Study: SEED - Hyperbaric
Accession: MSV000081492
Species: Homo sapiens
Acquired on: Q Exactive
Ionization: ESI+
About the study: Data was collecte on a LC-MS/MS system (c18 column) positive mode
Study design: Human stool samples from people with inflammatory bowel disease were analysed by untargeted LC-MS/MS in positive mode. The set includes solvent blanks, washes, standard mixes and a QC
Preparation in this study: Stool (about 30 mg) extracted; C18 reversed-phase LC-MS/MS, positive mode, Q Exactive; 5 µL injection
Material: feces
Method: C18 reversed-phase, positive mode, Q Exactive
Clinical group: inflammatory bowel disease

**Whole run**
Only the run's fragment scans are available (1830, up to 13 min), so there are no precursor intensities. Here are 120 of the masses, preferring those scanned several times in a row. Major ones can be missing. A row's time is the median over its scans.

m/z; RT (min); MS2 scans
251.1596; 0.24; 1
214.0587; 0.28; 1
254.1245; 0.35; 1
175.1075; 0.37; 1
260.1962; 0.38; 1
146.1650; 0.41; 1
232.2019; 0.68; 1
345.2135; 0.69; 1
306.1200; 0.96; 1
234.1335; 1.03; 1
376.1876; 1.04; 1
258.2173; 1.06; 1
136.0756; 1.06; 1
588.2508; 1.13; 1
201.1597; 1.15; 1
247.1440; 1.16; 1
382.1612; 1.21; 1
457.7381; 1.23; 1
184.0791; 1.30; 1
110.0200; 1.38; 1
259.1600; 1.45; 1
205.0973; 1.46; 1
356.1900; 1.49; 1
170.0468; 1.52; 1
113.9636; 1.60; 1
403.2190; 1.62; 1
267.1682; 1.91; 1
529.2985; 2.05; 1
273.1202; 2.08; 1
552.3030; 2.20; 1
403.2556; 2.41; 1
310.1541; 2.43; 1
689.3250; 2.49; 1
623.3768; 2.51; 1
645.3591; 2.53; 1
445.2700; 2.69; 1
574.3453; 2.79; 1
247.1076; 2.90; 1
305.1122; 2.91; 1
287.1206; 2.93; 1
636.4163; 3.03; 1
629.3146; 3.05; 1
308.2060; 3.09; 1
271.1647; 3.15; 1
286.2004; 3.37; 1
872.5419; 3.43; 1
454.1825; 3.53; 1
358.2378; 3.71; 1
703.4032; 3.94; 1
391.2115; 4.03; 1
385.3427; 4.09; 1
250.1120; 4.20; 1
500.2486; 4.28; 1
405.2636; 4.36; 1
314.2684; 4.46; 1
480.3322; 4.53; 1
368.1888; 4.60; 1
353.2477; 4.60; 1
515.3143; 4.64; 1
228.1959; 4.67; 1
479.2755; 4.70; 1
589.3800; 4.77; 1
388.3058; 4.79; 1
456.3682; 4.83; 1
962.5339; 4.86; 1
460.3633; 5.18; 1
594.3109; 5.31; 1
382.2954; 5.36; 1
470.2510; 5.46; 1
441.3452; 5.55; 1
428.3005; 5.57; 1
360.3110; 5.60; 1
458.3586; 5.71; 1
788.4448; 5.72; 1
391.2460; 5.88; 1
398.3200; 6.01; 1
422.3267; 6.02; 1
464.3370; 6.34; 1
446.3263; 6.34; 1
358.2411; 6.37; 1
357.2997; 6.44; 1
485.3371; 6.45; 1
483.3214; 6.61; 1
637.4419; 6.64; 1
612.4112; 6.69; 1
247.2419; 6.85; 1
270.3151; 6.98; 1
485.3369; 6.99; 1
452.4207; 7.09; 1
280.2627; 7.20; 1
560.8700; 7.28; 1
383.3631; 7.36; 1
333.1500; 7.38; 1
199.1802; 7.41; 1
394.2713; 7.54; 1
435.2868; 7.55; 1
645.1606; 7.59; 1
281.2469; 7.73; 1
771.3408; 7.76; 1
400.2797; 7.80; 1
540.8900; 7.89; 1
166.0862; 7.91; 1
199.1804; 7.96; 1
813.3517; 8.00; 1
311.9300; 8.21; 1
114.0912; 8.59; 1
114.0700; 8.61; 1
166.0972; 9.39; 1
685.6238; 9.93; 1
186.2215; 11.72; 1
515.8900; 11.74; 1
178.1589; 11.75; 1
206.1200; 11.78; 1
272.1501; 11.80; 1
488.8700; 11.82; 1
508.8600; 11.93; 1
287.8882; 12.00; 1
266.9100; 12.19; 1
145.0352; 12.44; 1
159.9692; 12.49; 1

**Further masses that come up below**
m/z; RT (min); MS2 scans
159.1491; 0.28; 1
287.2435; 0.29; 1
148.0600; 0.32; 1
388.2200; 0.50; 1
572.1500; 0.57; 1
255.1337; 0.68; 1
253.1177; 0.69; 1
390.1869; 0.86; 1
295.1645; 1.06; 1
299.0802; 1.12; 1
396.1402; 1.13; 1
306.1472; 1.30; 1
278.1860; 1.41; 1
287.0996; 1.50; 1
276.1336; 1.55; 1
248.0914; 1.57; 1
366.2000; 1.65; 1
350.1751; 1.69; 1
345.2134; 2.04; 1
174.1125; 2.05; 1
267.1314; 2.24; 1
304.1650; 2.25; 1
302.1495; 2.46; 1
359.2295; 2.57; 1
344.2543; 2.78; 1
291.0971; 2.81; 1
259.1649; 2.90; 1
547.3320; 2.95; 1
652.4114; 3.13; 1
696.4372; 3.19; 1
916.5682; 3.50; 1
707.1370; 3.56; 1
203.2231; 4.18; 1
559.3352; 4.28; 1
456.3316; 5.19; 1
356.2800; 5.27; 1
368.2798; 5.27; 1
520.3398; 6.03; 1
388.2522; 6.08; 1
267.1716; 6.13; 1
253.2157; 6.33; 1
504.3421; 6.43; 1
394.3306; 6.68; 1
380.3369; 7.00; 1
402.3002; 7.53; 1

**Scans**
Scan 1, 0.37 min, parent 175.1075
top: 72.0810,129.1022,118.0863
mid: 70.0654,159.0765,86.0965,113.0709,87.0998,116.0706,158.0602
C7H14N2O3, seen as [M+H]+. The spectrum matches Gly-Val, CC(C)C(NC(=O)CN)C(=O)O (MSI level 2). Belongs to Carboxylic acids and derivatives.
Peaks:
  159.0765 = C6H11N2O3+ (loss of CH4)
  129.1022 = C6H13N2O+ (loss of CH2O2)
  118.0863 = C5H12NO2+ (loss of C2H3NO)
  116.0706 = C5H10NO2+ (loss of C2H5NO)
  113.0709 = C5H9N2O+ (loss of C2H6O2)
  86.0965 = C5H12N+ (loss of C2H3NO3)
  72.0810 = C4H10N+ valine immonium
  70.0654 = C4H8N+

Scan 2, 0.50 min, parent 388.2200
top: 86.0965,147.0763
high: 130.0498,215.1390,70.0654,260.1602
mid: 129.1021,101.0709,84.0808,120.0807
Tentatively Gln-Leu-Gln, CC(C)CC(NC(=O)C(N)CCC(N)=O)C(=O)NC(CCC(N)=O)C(=O)O or a related isomer (C16H29N5O6, [M+H]+). Estimated probability 0.50. Class: Polypeptides.
Chance of each structure for C16H29N5O6 [M+H]+:
  Gln-Leu-Gln, CC(C)CC(NC(=O)C(N)CCC(N)=O)C(=O)NC(CCC(N)=O)C(=O)O (0.14)
  something else (0.86)
Peaks:
  260.1602 = C11H22N3O4+
  215.1390 = C10H19N2O3+
  147.0763 = C5H11N2O3+
  130.0498 = C5H8NO3+
  129.1021 = C6H13N2O+
  120.0807 = C8H10N+
  101.0709 = C4H9N2O+
  86.0965 = C5H12N+
  84.0808 = C5H10N+
  70.0654 = C4H8N+

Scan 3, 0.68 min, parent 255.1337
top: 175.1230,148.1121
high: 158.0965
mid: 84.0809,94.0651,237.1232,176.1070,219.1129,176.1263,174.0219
Tentatively pyrraline, NC(CCCCn1c(C=O)ccc1CO)C(=O)O (C12H18N2O4, [M+H]+). Estimated probability 0.70. Class: Carboxylic acids and derivatives.
Chance of each structure for C12H18N2O4 [M+H]+:
  pyrraline, NC(CCCCn1c(C=O)ccc1CO)C(=O)O (0.70)
  NC(CCCCc1cc(CO)[nH]c1C=O)C(=O)O (0.04)
  something else (0.26)
Peaks:
  237.1232 = C12H17N2O3+ (loss of H2O)
  219.1129 = C12H15N2O2+ (loss of 2 H2O)
  176.1070 = C11H14NO+ (loss of CH5NO3)
  175.1230 = C11H15N2+ (loss of CH4O4)
  158.0965 = C11H12N+
  148.1121 = C10H14N+
  94.0651 = C6H8N+
  84.0809 = C5H10N+

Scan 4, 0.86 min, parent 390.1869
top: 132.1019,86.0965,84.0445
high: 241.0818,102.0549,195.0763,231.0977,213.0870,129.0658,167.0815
Tentatively Glu-Glu-Leu, CC(C)CC(NC(=O)C(CCC(=O)O)NC(=O)C(N)CCC(=O)O)C(=O)O or a related isomer (C16H27N3O8, [M+H]+). Estimated probability 0.52. Class: Polypeptides.
Chance of each structure for C16H27N3O8 [M+H]+:
  Glu-Glu-Leu, CC(C)CC(NC(=O)C(CCC(=O)O)NC(=O)C(N)CCC(=O)O)C(=O)O (0.34)
  Glu-Glu-Ile, CCC(C)C(NC(=O)C(CCC(=O)O)NC(=O)C(N)CCC(=O)O)C(=O)O (0.10)
  something else (0.56)
Peaks:
  241.0818 = C10H13N2O5+
  231.0977 = C9H15N2O5+
  213.0870 = C9H13N2O4+
  195.0763 = C9H11N2O3+
  167.0815 = C8H11N2O2+
  132.1019 = C6H14NO2+
  129.0658 = C5H9N2O2+
  102.0549 = C4H8NO2+
  86.0965 = C5H12N+
  84.0445 = C4H6NO+

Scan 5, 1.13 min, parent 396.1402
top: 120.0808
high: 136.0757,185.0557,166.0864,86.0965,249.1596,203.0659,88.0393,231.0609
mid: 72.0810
Tentatively Asp-Asp-Phe, NC(CC(=O)O)C(=O)NC(CC(=O)O)C(=O)NC(Cc1ccccc1)C(=O)O or a related isomer (C17H21N3O8, [M+H]+). Estimated probability 0.51. Class: Polypeptides.
Peaks:
  249.1596 = C14H21N2O2+
  231.0609 = C8H11N2O6+
  203.0659 = C7H11N2O5+
  185.0557 = C7H9N2O4+
  166.0864 = C9H12NO2+
  136.0757 = C8H10NO+
  120.0808 = C8H10N+
  88.0393 = C3H6NO2+
  86.0965 = C5H12N+
  72.0810 = C4H10N+

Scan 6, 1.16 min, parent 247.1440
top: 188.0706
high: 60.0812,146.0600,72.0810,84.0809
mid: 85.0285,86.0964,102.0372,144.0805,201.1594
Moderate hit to Hypaphorine, c1[nH]c2ccccc2c1CC(C(=O)[O-])[N+](C)(C)C; C14H18N2O2 as [M+H]+. The formula is firmer than the structure. Belongs to Organic acids and derivatives / Carboxylic acids and derivatives.
Peaks:
  188.0706 = C11H10NO2+ (loss of C3H9N)
  146.0600 = C9H8NO+
  144.0805 = C10H10N+
  60.0812 = C3H10N+

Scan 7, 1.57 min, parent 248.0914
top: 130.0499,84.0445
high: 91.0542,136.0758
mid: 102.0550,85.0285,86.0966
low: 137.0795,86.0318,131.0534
Tentatively N-Phenylacetylglutamic acid, O=C(O)CCC(NC(=O)Cc1ccccc1)C(=O)O or a related isomer (C13H15NO5, [M+H-H2O]+). Estimated probability 0.63. Class: Carboxylic acids and derivatives.
Chance of each structure for C13H15NO5 [M+H-H2O]+:
  N-Phenylacetylglutamic acid, O=C(O)CCC(NC(=O)Cc1ccccc1)C(=O)O (0.45)
  something else (0.55)
Peaks:
  136.0758 = C8H10NO+
  130.0499 = C5H8NO3+
  102.0550 = C4H8NO2+
  91.0542 = C7H7+
  85.0285 = C4H5O2+
  84.0445 = C4H6NO+

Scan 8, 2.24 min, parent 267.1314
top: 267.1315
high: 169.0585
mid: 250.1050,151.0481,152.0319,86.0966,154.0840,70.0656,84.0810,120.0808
[M+Na]+ of C11H20N2O4; probably hexanoylglutamine, CCCCCC(=O)NC(CCC(N)=O)C(=O)O or a near isomer. Estimated probability 0.71. Class: Carboxylic acids and derivatives.
Chance of each structure for C11H20N2O4 [M+Na]+:
  hexanoylglutamine, CCCCCC(=O)NC(CCC(N)=O)C(=O)O (0.27)
  isocaproylglutamine, CC(C)CCC(=O)NC(CCC(N)=O)C(=O)O (0.06)
  something else (0.67)
Peaks:
  267.1315 = C11H20N2NaO4+ precursor
  250.1050 = C11H17NNaO4+ (loss of NH3)
  169.0585 = C5H10N2NaO3+ (loss of C6H10O)
  154.0840 = C6H13NNaO2+
  152.0319 = C5H7NNaO3+
  151.0481 = C5H8N2NaO2+
  120.0808 = C8H10N+
  86.0966 = C5H12N+
  84.0810 = C5H10N+
  70.0656 = C4H8N+

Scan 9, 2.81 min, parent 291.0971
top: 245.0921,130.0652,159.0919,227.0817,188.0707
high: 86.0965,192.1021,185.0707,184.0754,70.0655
Tentatively Malonyltryptophan, O=C(O)CC(=O)NC(Cc1c[nH]c2ccccc12)C(=O)O (C14H14N2O5, [M+H]+). Estimated probability 0.57. Class: Carboxylic acids and derivatives.
Chance of each structure for C14H14N2O5 [M+H]+:
  Malonyltryptophan, O=C(O)CC(=O)NC(Cc1c[nH]c2ccccc12)C(=O)O (0.57)
  something else (0.43)
Peaks:
  245.0921 = C13H13N2O3+ (loss of CH2O2)
  227.0817 = C13H11N2O2+ (loss of CH2O2 + H2O)
  192.1021 = C11H14NO2+ (loss of C3HNO3)
  188.0707 = C11H10NO2+
  185.0707 = C11H9N2O+
  184.0754 = C12H10NO+
  159.0919 = C10H11N2+
  130.0652 = C9H8N+
  70.0655 = C4H8N+

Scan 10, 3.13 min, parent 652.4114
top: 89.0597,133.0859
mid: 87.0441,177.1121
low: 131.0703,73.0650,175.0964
Tentative: HO-PEG14-OH (C28H58O15, [M+NH4]+), OCCOCCOCCOCCOCCOCCOCCOCCOCCOCCOCCOCCOCCOCCO, or a close isomer.
Peaks:
  177.1121 = C8H17O4+
  175.0964 = C8H15O4+
  133.0859 = C6H13O3+
  131.0703 = C6H11O3+
  89.0597 = C4H9O2+
  87.0441 = C4H7O2+
  73.0650 = C4H9O+

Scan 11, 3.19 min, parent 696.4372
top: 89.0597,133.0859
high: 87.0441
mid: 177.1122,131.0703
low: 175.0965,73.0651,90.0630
Likely HO-PEG15-OH, OCCOCCOCCOCCOCCOCCOCCOCCOCCOCCOCCOCCOCCOCCOCCO (C30H62O16, [M+NH4]+). Estimated probability 0.89. Class: Organooxygen compounds.
Chance of each structure for C30H62O16 [M+NH4]+:
  HO-PEG15-OH, OCCOCCOCCOCCOCCOCCOCCOCCOCCOCCOCCOCCOCCOCCOCCO (0.89)
  something else (0.11)
Peaks:
  177.1122 = C8H17O4+
  133.0859 = C6H13O3+
  131.0703 = C6H11O3+
  89.0597 = C4H9O2+
  87.0441 = C4H7O2+

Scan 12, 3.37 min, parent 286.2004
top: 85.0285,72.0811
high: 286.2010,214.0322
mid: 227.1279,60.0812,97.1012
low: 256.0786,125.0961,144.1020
acylcarnitine; CAR 8:1; C15H27NO4; [M+H]+. The chain is known only by its carbons and double bonds.
Peaks:
  286.2010 = C15H28NO4+ precursor
  227.1279 = C12H19O4+ (loss of C3H9N)
  97.1012 = C7H13+
  85.0285 = C4H5O2+
  72.0811 = C4H10N+
  60.0812 = C3H10N+

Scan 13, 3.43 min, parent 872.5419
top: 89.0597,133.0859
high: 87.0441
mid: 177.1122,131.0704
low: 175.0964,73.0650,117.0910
Likely OCCOCCOCCOCCOCCOCCOCCOCCOCCOCCOCCOCCOCCOCCOCCOCCOCCOCCOCCO (C38H78O20, [M+NH4]+). Estimated probability 0.73. Class: Organooxygen compounds.
Chance of each structure for C38H78O20 [M+NH4]+:
  OCCOCCOCCOCCOCCOCCOCCOCCOCCOCCOCCOCCOCCOCCOCCOCCOCCOCCOCCO (0.73)
  something else (0.27)
Peaks:
  177.1122 = C8H17O4+
  133.0859 = C6H13O3+
  131.0704 = C6H11O3+
  89.0597 = C4H9O2+
  87.0441 = C4H7O2+

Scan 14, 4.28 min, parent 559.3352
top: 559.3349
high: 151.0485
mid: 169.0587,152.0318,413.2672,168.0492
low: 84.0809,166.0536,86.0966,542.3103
[M+Na]+ of C29H48N2O7; probably Gln-CA, CC(CCC(=O)NC(CCC(N)=O)C(=O)O)C1CCC2C3C(O)CC4CC(O)CCC4(C)C3CC(O)C12C or a near isomer. Estimated probability 0.84. Class: Steroids and steroid derivatives.
Chance of each structure for C29H48N2O7 [M+Na]+:
  Gln-CA, CC(CCC(=O)NC(CCC(N)=O)C(=O)O)C1CCC2C3C(O)CC4CC(O)CCC4(C)C3CC(O)C12C (0.10)
  something else (0.90)
Peaks:
  559.3349 = C29H48N2NaO7+ precursor
  542.3103 = C29H45NNaO7+ (loss of NH3)
  169.0587 = C5H10N2NaO3+
  166.0536 = C11H6N2+•
  152.0318 = C5H7NNaO3+
  151.0485 = C5H8N2NaO2+
  86.0966 = C5H12N+
  84.0809 = C5H10N+

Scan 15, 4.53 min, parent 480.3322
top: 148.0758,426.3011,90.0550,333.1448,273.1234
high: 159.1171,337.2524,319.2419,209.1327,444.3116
Tentatively Ala-CA, CC(NC(=O)CCC(C)C1CCC2C3C(O)CC4CC(O)CCC4(C)C3CC(O)C12C)C(=O)O or a related isomer (C27H45NO6, [M+H]+). Estimated probability 0.55. Class: Steroids and steroid derivatives.
Peaks:
  444.3116 = C27H42NO4+ (loss of 2 H2O)
  426.3011 = C27H40NO3+ (loss of 3 H2O)
  337.2524 = C24H33O+
  319.2419 = C24H31+
  209.1327 = C16H17+
  159.1171 = C12H15+
  148.0758 = C9H10NO+
  90.0550 = C3H8NO2+

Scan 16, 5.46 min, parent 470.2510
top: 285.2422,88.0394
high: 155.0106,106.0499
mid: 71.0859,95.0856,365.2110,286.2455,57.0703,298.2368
Tentatively the lipid LPS 14:0 (C20H40NO9P, [M+H]+). Estimated probability 0.58.
Peaks:
  298.2368 = C17H32NO3+
  285.2422 = C17H33O3+
  155.0106 = C3H8O5P+
  106.0499 = C3H8NO3+
  95.0856 = C7H11+
  88.0394 = C3H6NO2+
  71.0859 = C5H11+
  57.0703 = C4H9+

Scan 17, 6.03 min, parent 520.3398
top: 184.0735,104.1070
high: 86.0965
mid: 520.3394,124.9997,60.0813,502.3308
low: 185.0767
Fragments are those of a lysophosphatidylcholine. Mass fits LPC 18:2, C26H50NO7P, as [M+H]+. The chain is known only by its carbons and double bonds.
Peaks:
  520.3394 = C26H51NO7P+ precursor
  502.3308 = C26H49NO6P+ (loss of H2O)
  184.0735 = C5H15NO4P+
  124.9997 = C2H6O4P+
  104.1070 = C5H14NO+
  86.0965 = C5H12N+
  60.0813 = C3H10N+

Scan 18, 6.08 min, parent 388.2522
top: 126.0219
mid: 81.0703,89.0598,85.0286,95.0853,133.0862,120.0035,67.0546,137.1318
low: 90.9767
Probably FA 18:2 amide of taurine, C20H37NO4S, as [M+H]+. Estimated probability 0.75.
Peaks:
  137.1318 = C10H17+
  126.0219 = C2H8NO3S+
  95.0853 = C7H11+
  85.0286 = C4H5O2+
  81.0703 = C6H9+
  67.0546 = C5H7+

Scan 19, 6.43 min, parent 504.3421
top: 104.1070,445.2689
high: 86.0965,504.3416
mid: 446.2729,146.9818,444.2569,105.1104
Tentatively the lipid LPC O-16:0 (C24H52NO6P, [M+Na]+). Estimated probability 0.64.
Peaks:
  504.3416 = C24H52NNaO6P+ precursor
  445.2689 = C21H43NaO6P+ (loss of C3H9N)
  146.9818 = C2H5NaO4P+
  104.1070 = C5H14NO+
  86.0965 = C5H12N+

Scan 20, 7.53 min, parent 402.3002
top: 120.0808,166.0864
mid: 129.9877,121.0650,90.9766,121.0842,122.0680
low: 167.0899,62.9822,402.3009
Lipid FA 16:1 amide of phenylalanine (C25H39NO3, [M+H]+), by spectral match. (N-acyl amide).
Peaks:
  402.3009 = C25H40NO3+ precursor
  166.0864 = C9H12NO2+
  120.0808 = C8H10N+

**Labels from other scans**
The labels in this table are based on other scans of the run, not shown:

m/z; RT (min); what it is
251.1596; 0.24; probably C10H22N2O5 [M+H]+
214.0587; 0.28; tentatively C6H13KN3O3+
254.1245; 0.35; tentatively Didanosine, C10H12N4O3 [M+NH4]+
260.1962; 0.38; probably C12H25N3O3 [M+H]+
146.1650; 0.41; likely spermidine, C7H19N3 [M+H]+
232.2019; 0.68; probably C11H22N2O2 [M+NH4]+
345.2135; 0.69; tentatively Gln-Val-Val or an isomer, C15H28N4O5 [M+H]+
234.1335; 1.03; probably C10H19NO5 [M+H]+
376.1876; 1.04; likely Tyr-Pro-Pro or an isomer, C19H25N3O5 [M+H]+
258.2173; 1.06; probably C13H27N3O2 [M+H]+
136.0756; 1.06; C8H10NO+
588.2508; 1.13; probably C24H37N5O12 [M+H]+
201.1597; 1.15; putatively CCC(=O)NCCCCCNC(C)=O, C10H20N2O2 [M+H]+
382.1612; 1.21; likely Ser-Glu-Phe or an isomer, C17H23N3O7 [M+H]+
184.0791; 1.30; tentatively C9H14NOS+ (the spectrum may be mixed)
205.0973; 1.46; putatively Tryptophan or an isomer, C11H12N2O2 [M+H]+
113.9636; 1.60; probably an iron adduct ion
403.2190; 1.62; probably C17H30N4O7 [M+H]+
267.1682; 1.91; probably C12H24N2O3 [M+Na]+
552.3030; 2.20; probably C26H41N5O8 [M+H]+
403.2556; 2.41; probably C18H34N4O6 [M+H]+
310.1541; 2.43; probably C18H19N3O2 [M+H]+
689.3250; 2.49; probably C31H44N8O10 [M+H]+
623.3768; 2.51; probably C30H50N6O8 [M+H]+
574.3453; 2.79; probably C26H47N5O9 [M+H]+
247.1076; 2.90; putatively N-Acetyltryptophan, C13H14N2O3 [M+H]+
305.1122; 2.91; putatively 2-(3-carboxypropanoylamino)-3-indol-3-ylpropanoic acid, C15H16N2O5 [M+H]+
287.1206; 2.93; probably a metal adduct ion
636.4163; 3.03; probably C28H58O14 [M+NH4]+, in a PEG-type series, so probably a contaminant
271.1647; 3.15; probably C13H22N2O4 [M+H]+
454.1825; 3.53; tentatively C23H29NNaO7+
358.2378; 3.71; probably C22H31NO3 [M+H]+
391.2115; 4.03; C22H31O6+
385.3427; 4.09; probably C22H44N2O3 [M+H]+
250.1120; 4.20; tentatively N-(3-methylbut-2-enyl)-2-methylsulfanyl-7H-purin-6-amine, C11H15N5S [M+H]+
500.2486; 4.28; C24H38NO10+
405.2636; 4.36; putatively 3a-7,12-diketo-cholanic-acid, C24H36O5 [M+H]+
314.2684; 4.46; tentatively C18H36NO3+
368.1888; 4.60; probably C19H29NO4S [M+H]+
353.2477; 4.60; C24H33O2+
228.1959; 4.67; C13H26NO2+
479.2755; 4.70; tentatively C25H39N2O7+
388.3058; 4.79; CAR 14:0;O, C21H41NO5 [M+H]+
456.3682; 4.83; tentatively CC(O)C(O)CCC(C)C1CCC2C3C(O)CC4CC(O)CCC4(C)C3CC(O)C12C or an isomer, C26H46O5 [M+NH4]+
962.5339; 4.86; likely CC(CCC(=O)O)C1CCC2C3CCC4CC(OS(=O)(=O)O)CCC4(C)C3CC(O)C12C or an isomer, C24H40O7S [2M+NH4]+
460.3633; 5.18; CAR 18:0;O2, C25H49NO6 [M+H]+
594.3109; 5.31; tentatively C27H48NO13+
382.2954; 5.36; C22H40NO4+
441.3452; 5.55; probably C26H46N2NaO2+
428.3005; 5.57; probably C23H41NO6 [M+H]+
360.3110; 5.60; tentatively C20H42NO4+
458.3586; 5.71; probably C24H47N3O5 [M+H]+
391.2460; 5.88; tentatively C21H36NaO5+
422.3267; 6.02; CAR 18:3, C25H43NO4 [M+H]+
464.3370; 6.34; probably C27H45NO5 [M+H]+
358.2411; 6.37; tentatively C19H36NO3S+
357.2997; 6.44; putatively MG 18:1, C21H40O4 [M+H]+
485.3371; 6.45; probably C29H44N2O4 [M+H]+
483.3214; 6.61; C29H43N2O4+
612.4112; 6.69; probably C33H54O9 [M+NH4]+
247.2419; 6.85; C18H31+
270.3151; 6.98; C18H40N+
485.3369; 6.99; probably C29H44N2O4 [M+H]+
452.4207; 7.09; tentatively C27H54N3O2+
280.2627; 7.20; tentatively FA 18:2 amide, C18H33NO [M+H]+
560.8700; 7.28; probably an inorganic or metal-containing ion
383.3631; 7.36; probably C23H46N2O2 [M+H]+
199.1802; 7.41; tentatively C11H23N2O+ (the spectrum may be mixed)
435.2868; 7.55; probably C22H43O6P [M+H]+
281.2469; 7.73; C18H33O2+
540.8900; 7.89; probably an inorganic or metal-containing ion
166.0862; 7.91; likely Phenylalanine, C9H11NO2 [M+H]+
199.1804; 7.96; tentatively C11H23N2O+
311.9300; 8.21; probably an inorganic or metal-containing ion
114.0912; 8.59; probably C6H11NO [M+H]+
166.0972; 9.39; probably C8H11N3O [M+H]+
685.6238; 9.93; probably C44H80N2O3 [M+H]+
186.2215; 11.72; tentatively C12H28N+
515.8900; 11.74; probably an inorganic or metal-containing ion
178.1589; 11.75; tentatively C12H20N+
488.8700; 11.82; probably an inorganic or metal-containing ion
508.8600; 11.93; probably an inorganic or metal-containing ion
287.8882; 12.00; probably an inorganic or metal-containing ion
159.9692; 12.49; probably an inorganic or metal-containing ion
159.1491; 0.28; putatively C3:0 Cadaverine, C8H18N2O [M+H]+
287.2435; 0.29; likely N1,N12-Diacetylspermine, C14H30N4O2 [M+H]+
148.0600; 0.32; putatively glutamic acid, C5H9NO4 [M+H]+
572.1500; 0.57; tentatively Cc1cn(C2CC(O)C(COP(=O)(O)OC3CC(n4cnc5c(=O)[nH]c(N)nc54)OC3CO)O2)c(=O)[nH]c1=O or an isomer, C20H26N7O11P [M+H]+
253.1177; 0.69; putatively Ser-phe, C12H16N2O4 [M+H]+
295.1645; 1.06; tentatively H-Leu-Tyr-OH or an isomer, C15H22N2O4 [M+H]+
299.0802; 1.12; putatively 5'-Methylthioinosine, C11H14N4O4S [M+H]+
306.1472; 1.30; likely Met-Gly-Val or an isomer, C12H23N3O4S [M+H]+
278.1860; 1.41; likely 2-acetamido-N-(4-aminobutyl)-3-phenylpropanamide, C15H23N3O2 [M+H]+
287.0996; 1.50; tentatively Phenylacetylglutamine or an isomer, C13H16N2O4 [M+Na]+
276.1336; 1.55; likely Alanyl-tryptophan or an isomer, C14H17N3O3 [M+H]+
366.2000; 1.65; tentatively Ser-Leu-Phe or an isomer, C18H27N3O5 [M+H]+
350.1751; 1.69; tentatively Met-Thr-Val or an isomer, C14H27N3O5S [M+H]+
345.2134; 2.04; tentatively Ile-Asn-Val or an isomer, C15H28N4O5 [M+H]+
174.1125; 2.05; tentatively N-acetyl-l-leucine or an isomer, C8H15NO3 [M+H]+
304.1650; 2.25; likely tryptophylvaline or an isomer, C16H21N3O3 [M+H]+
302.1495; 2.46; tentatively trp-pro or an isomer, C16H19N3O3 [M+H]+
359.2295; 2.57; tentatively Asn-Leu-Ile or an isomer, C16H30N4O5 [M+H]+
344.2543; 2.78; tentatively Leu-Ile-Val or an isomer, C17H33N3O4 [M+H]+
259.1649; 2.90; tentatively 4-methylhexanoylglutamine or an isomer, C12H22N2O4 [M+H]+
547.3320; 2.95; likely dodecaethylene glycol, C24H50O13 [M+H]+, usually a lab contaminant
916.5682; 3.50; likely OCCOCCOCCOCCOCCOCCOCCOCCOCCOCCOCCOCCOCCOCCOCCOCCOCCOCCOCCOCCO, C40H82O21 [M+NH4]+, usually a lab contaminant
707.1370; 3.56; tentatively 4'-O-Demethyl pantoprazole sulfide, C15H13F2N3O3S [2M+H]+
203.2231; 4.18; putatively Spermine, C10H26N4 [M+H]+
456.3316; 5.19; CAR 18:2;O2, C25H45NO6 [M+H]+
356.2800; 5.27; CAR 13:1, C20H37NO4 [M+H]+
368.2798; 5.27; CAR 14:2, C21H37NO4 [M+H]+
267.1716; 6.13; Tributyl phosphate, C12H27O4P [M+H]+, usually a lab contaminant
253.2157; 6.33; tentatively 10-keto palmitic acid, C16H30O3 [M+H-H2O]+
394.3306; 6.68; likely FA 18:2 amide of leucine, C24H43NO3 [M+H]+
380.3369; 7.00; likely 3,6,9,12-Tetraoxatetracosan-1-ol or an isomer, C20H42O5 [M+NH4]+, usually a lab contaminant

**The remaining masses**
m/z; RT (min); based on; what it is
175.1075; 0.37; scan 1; putatively Gly-Val, C7H14N2O3 [M+H]+
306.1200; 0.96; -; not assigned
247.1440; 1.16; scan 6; tentatively Hypaphorine or an isomer, C14H18N2O2 [M+H]+
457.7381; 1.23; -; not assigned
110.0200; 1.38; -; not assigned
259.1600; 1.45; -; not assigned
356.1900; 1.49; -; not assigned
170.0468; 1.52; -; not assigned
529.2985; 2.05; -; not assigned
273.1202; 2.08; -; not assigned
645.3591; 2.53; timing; probably [M+Na]+ of the molecule that gives 623.3768 (C30H50N6O8)
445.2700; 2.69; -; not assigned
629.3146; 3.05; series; probably an ethoxylated polymer, in a series with steps of C2H4O
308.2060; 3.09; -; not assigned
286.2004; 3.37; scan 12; CAR 8:1, C15H27NO4 [M+H]+
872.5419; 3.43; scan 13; likely OCCOCCOCCOCCOCCOCCOCCOCCOCCOCCOCCOCCOCCOCCOCCOCCOCCOCCOCCO, C38H78O20 [M+NH4]+, usually a lab contaminant
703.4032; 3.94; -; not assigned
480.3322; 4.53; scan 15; tentatively Ala-CA or an isomer, C27H45NO6 [M+H]+
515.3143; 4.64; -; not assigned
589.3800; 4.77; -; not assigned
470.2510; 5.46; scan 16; tentatively LPS 14:0, C20H40NO9P [M+H]+
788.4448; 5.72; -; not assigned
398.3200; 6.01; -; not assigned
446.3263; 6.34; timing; probably [M+H-H2O]+ of the molecule that gives 464.3370 (C27H45NO5)
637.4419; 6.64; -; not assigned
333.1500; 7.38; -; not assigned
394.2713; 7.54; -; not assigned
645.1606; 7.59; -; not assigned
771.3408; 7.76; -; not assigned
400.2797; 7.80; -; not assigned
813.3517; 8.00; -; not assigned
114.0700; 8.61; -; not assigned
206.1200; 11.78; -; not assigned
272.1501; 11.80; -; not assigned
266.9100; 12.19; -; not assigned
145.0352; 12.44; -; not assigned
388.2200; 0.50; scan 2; tentatively Gln-Leu-Gln or an isomer, C16H29N5O6 [M+H]+
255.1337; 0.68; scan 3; tentatively pyrraline, C12H18N2O4 [M+H]+
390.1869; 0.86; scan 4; tentatively Glu-Glu-Leu or an isomer, C16H27N3O8 [M+H]+
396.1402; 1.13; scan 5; tentatively Asp-Asp-Phe or an isomer, C17H21N3O8 [M+H]+
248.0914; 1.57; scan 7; tentatively N-Phenylacetylglutamic acid or an isomer, C13H15NO5 [M+H-H2O]+
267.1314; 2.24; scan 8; likely hexanoylglutamine or an isomer, C11H20N2O4 [M+Na]+
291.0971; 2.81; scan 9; tentatively Malonyltryptophan, C14H14N2O5 [M+H]+
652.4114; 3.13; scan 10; tentatively HO-PEG14-OH or an isomer, C28H58O15 [M+NH4]+, usually a lab contaminant
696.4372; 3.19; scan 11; likely HO-PEG15-OH, C30H62O16 [M+NH4]+, usually a lab contaminant
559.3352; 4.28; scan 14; likely Gln-CA or an isomer, C29H48N2O7 [M+Na]+
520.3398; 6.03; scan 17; LPC 18:2, C26H50NO7P [M+H]+
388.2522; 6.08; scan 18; likely FA 18:2 amide of taurine, C20H37NO4S [M+H]+
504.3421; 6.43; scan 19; tentatively LPC O-16:0, C24H52NO6P [M+Na]+
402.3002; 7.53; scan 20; putatively FA 16:1 amide of phenylalanine, C25H39NO3 [M+H]+

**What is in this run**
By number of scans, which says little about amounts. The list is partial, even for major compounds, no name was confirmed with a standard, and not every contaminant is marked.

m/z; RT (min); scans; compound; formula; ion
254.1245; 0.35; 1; tentatively Didanosine; C10H12N4O3; [M+NH4]+
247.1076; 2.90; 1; putatively N-Acetyltryptophan; C13H14N2O3; [M+H]+
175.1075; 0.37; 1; putatively Gly-Val; C7H14N2O3; [M+H]+
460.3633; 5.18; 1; CAR 18:0;O2; C25H49NO6; [M+H]+
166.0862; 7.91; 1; likely Phenylalanine; C9H11NO2; [M+H]+
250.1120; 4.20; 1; tentatively N-(3-methylbut-2-enyl)-2-methylsulfanyl-7H-purin-6-amine; C11H15N5S; [M+H]+
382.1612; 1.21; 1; likely Ser-Glu-Phe or an isomer; C17H23N3O7; [M+H]+
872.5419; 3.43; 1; likely OCCOCCOCCOCCOCCOCCOCCOCCOCCOCCOCCOCCOCCOCCOCCOCCOCCOCCOCCO, usually a lab contaminant; C38H78O20; [M+NH4]+
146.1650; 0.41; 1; likely spermidine; C7H19N3; [M+H]+
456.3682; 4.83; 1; tentatively CC(O)C(O)CCC(C)C1CCC2C3C(O)CC4CC(O)CCC4(C)C3CC(O)C12C or an isomer; C26H46O5; [M+NH4]+
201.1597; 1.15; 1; putatively CCC(=O)NCCCCCNC(C)=O; C10H20N2O2; [M+H]+
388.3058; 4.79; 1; CAR 14:0;O; C21H41NO5; [M+H]+
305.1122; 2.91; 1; putatively 2-(3-carboxypropanoylamino)-3-indol-3-ylpropanoic acid; C15H16N2O5; [M+H]+
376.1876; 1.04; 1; likely Tyr-Pro-Pro or an isomer; C19H25N3O5; [M+H]+
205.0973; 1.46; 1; putatively Tryptophan or an isomer; C11H12N2O2; [M+H]+
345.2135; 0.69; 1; tentatively Gln-Val-Val or an isomer; C15H28N4O5; [M+H]+
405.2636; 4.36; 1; putatively 3a-7,12-diketo-cholanic-acid; C24H36O5; [M+H]+
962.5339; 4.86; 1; likely CC(CCC(=O)O)C1CCC2C3CCC4CC(OS(=O)(=O)O)CCC4(C)C3CC(O)C12C or an isomer; C24H40O7S; [2M+NH4]+
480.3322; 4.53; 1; tentatively Ala-CA or an isomer; C27H45NO6; [M+H]+
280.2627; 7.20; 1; tentatively FA 18:2 amide; C18H33NO; [M+H]+
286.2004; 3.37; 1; CAR 8:1; C15H27NO4; [M+H]+
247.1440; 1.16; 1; tentatively Hypaphorine or an isomer; C14H18N2O2; [M+H]+
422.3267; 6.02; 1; CAR 18:3; C25H43NO4; [M+H]+
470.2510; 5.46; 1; tentatively LPS 14:0; C20H40NO9P; [M+H]+
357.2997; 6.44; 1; putatively MG 18:1; C21H40O4; [M+H]+
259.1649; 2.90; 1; tentatively 4-methylhexanoylglutamine or an isomer; C12H22N2O4; [M+H]+
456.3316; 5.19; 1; CAR 18:2;O2; C25H45NO6; [M+H]+
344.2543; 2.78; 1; tentatively Leu-Ile-Val or an isomer; C17H33N3O4; [M+H]+
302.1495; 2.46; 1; tentatively trp-pro or an isomer; C16H19N3O3; [M+H]+
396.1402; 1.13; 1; tentatively Asp-Asp-Phe or an isomer; C17H21N3O8; [M+H]+
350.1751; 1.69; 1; tentatively Met-Thr-Val or an isomer; C14H27N3O5S; [M+H]+
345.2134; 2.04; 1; tentatively Ile-Asn-Val or an isomer; C15H28N4O5; [M+H]+
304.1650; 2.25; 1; likely tryptophylvaline or an isomer; C16H21N3O3; [M+H]+
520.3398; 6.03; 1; LPC 18:2; C26H50NO7P; [M+H]+
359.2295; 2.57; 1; tentatively Asn-Leu-Ile or an isomer; C16H30N4O5; [M+H]+
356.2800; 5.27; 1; CAR 13:1; C20H37NO4; [M+H]+
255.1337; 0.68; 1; tentatively pyrraline; C12H18N2O4; [M+H]+
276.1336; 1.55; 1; likely Alanyl-tryptophan or an isomer; C14H17N3O3; [M+H]+
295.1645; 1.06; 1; tentatively H-Leu-Tyr-OH or an isomer; C15H22N2O4; [M+H]+
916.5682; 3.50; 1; likely OCCOCCOCCOCCOCCOCCOCCOCCOCCOCCOCCOCCOCCOCCOCCOCCOCCOCCOCCOCCO, usually a lab contaminant; C40H82O21; [M+NH4]+
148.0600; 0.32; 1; putatively glutamic acid; C5H9NO4; [M+H]+
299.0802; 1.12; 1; putatively 5'-Methylthioinosine; C11H14N4O4S; [M+H]+
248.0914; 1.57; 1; tentatively N-Phenylacetylglutamic acid or an isomer; C13H15NO5; [M+H-H2O]+
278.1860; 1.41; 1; likely 2-acetamido-N-(4-aminobutyl)-3-phenylpropanamide; C15H23N3O2; [M+H]+
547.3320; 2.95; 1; likely dodecaethylene glycol, usually a lab contaminant; C24H50O13; [M+H]+
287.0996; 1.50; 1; tentatively Phenylacetylglutamine or an isomer; C13H16N2O4; [M+Na]+
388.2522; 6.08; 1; likely FA 18:2 amide of taurine; C20H37NO4S; [M+H]+
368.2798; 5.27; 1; CAR 14:2; C21H37NO4; [M+H]+
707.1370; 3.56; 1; tentatively 4'-O-Demethyl pantoprazole sulfide; C15H13F2N3O3S; [2M+H]+
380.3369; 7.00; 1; likely 3,6,9,12-Tetraoxatetracosan-1-ol or an isomer, usually a lab contaminant; C20H42O5; [M+NH4]+
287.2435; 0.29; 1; likely N1,N12-Diacetylspermine; C14H30N4O2; [M+H]+
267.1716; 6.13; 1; Tributyl phosphate, usually a lab contaminant; C12H27O4P; [M+H]+
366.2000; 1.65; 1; tentatively Ser-Leu-Phe or an isomer; C18H27N3O5; [M+H]+
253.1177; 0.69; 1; putatively Ser-phe; C12H16N2O4; [M+H]+
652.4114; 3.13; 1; tentatively HO-PEG14-OH or an isomer, usually a lab contaminant; C28H58O15; [M+NH4]+
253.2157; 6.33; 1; tentatively 10-keto palmitic acid; C16H30O3; [M+H-H2O]+
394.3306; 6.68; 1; likely FA 18:2 amide of leucine; C24H43NO3; [M+H]+
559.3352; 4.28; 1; likely Gln-CA or an isomer; C29H48N2O7; [M+Na]+
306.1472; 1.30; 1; likely Met-Gly-Val or an isomer; C12H23N3O4S; [M+H]+
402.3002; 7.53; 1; putatively FA 16:1 amide of phenylalanine; C25H39NO3; [M+H]+
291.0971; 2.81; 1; tentatively Malonyltryptophan; C14H14N2O5; [M+H]+
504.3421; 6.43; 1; tentatively LPC O-16:0; C24H52NO6P; [M+Na]+
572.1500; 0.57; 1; tentatively Cc1cn(C2CC(O)C(COP(=O)(O)OC3CC(n4cnc5c(=O)[nH]c(N)nc54)OC3CO)O2)c(=O)[nH]c1=O or an isomer; C20H26N7O11P; [M+H]+
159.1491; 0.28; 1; putatively C3:0 Cadaverine; C8H18N2O; [M+H]+
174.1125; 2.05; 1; tentatively N-acetyl-l-leucine or an isomer; C8H15NO3; [M+H]+
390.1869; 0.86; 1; tentatively Glu-Glu-Leu or an isomer; C16H27N3O8; [M+H]+
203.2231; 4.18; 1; putatively Spermine; C10H26N4; [M+H]+
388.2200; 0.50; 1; tentatively Gln-Leu-Gln or an isomer; C16H29N5O6; [M+H]+
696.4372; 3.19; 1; likely HO-PEG15-OH, usually a lab contaminant; C30H62O16; [M+NH4]+
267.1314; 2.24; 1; likely hexanoylglutamine or an isomer; C11H20N2O4; [M+Na]+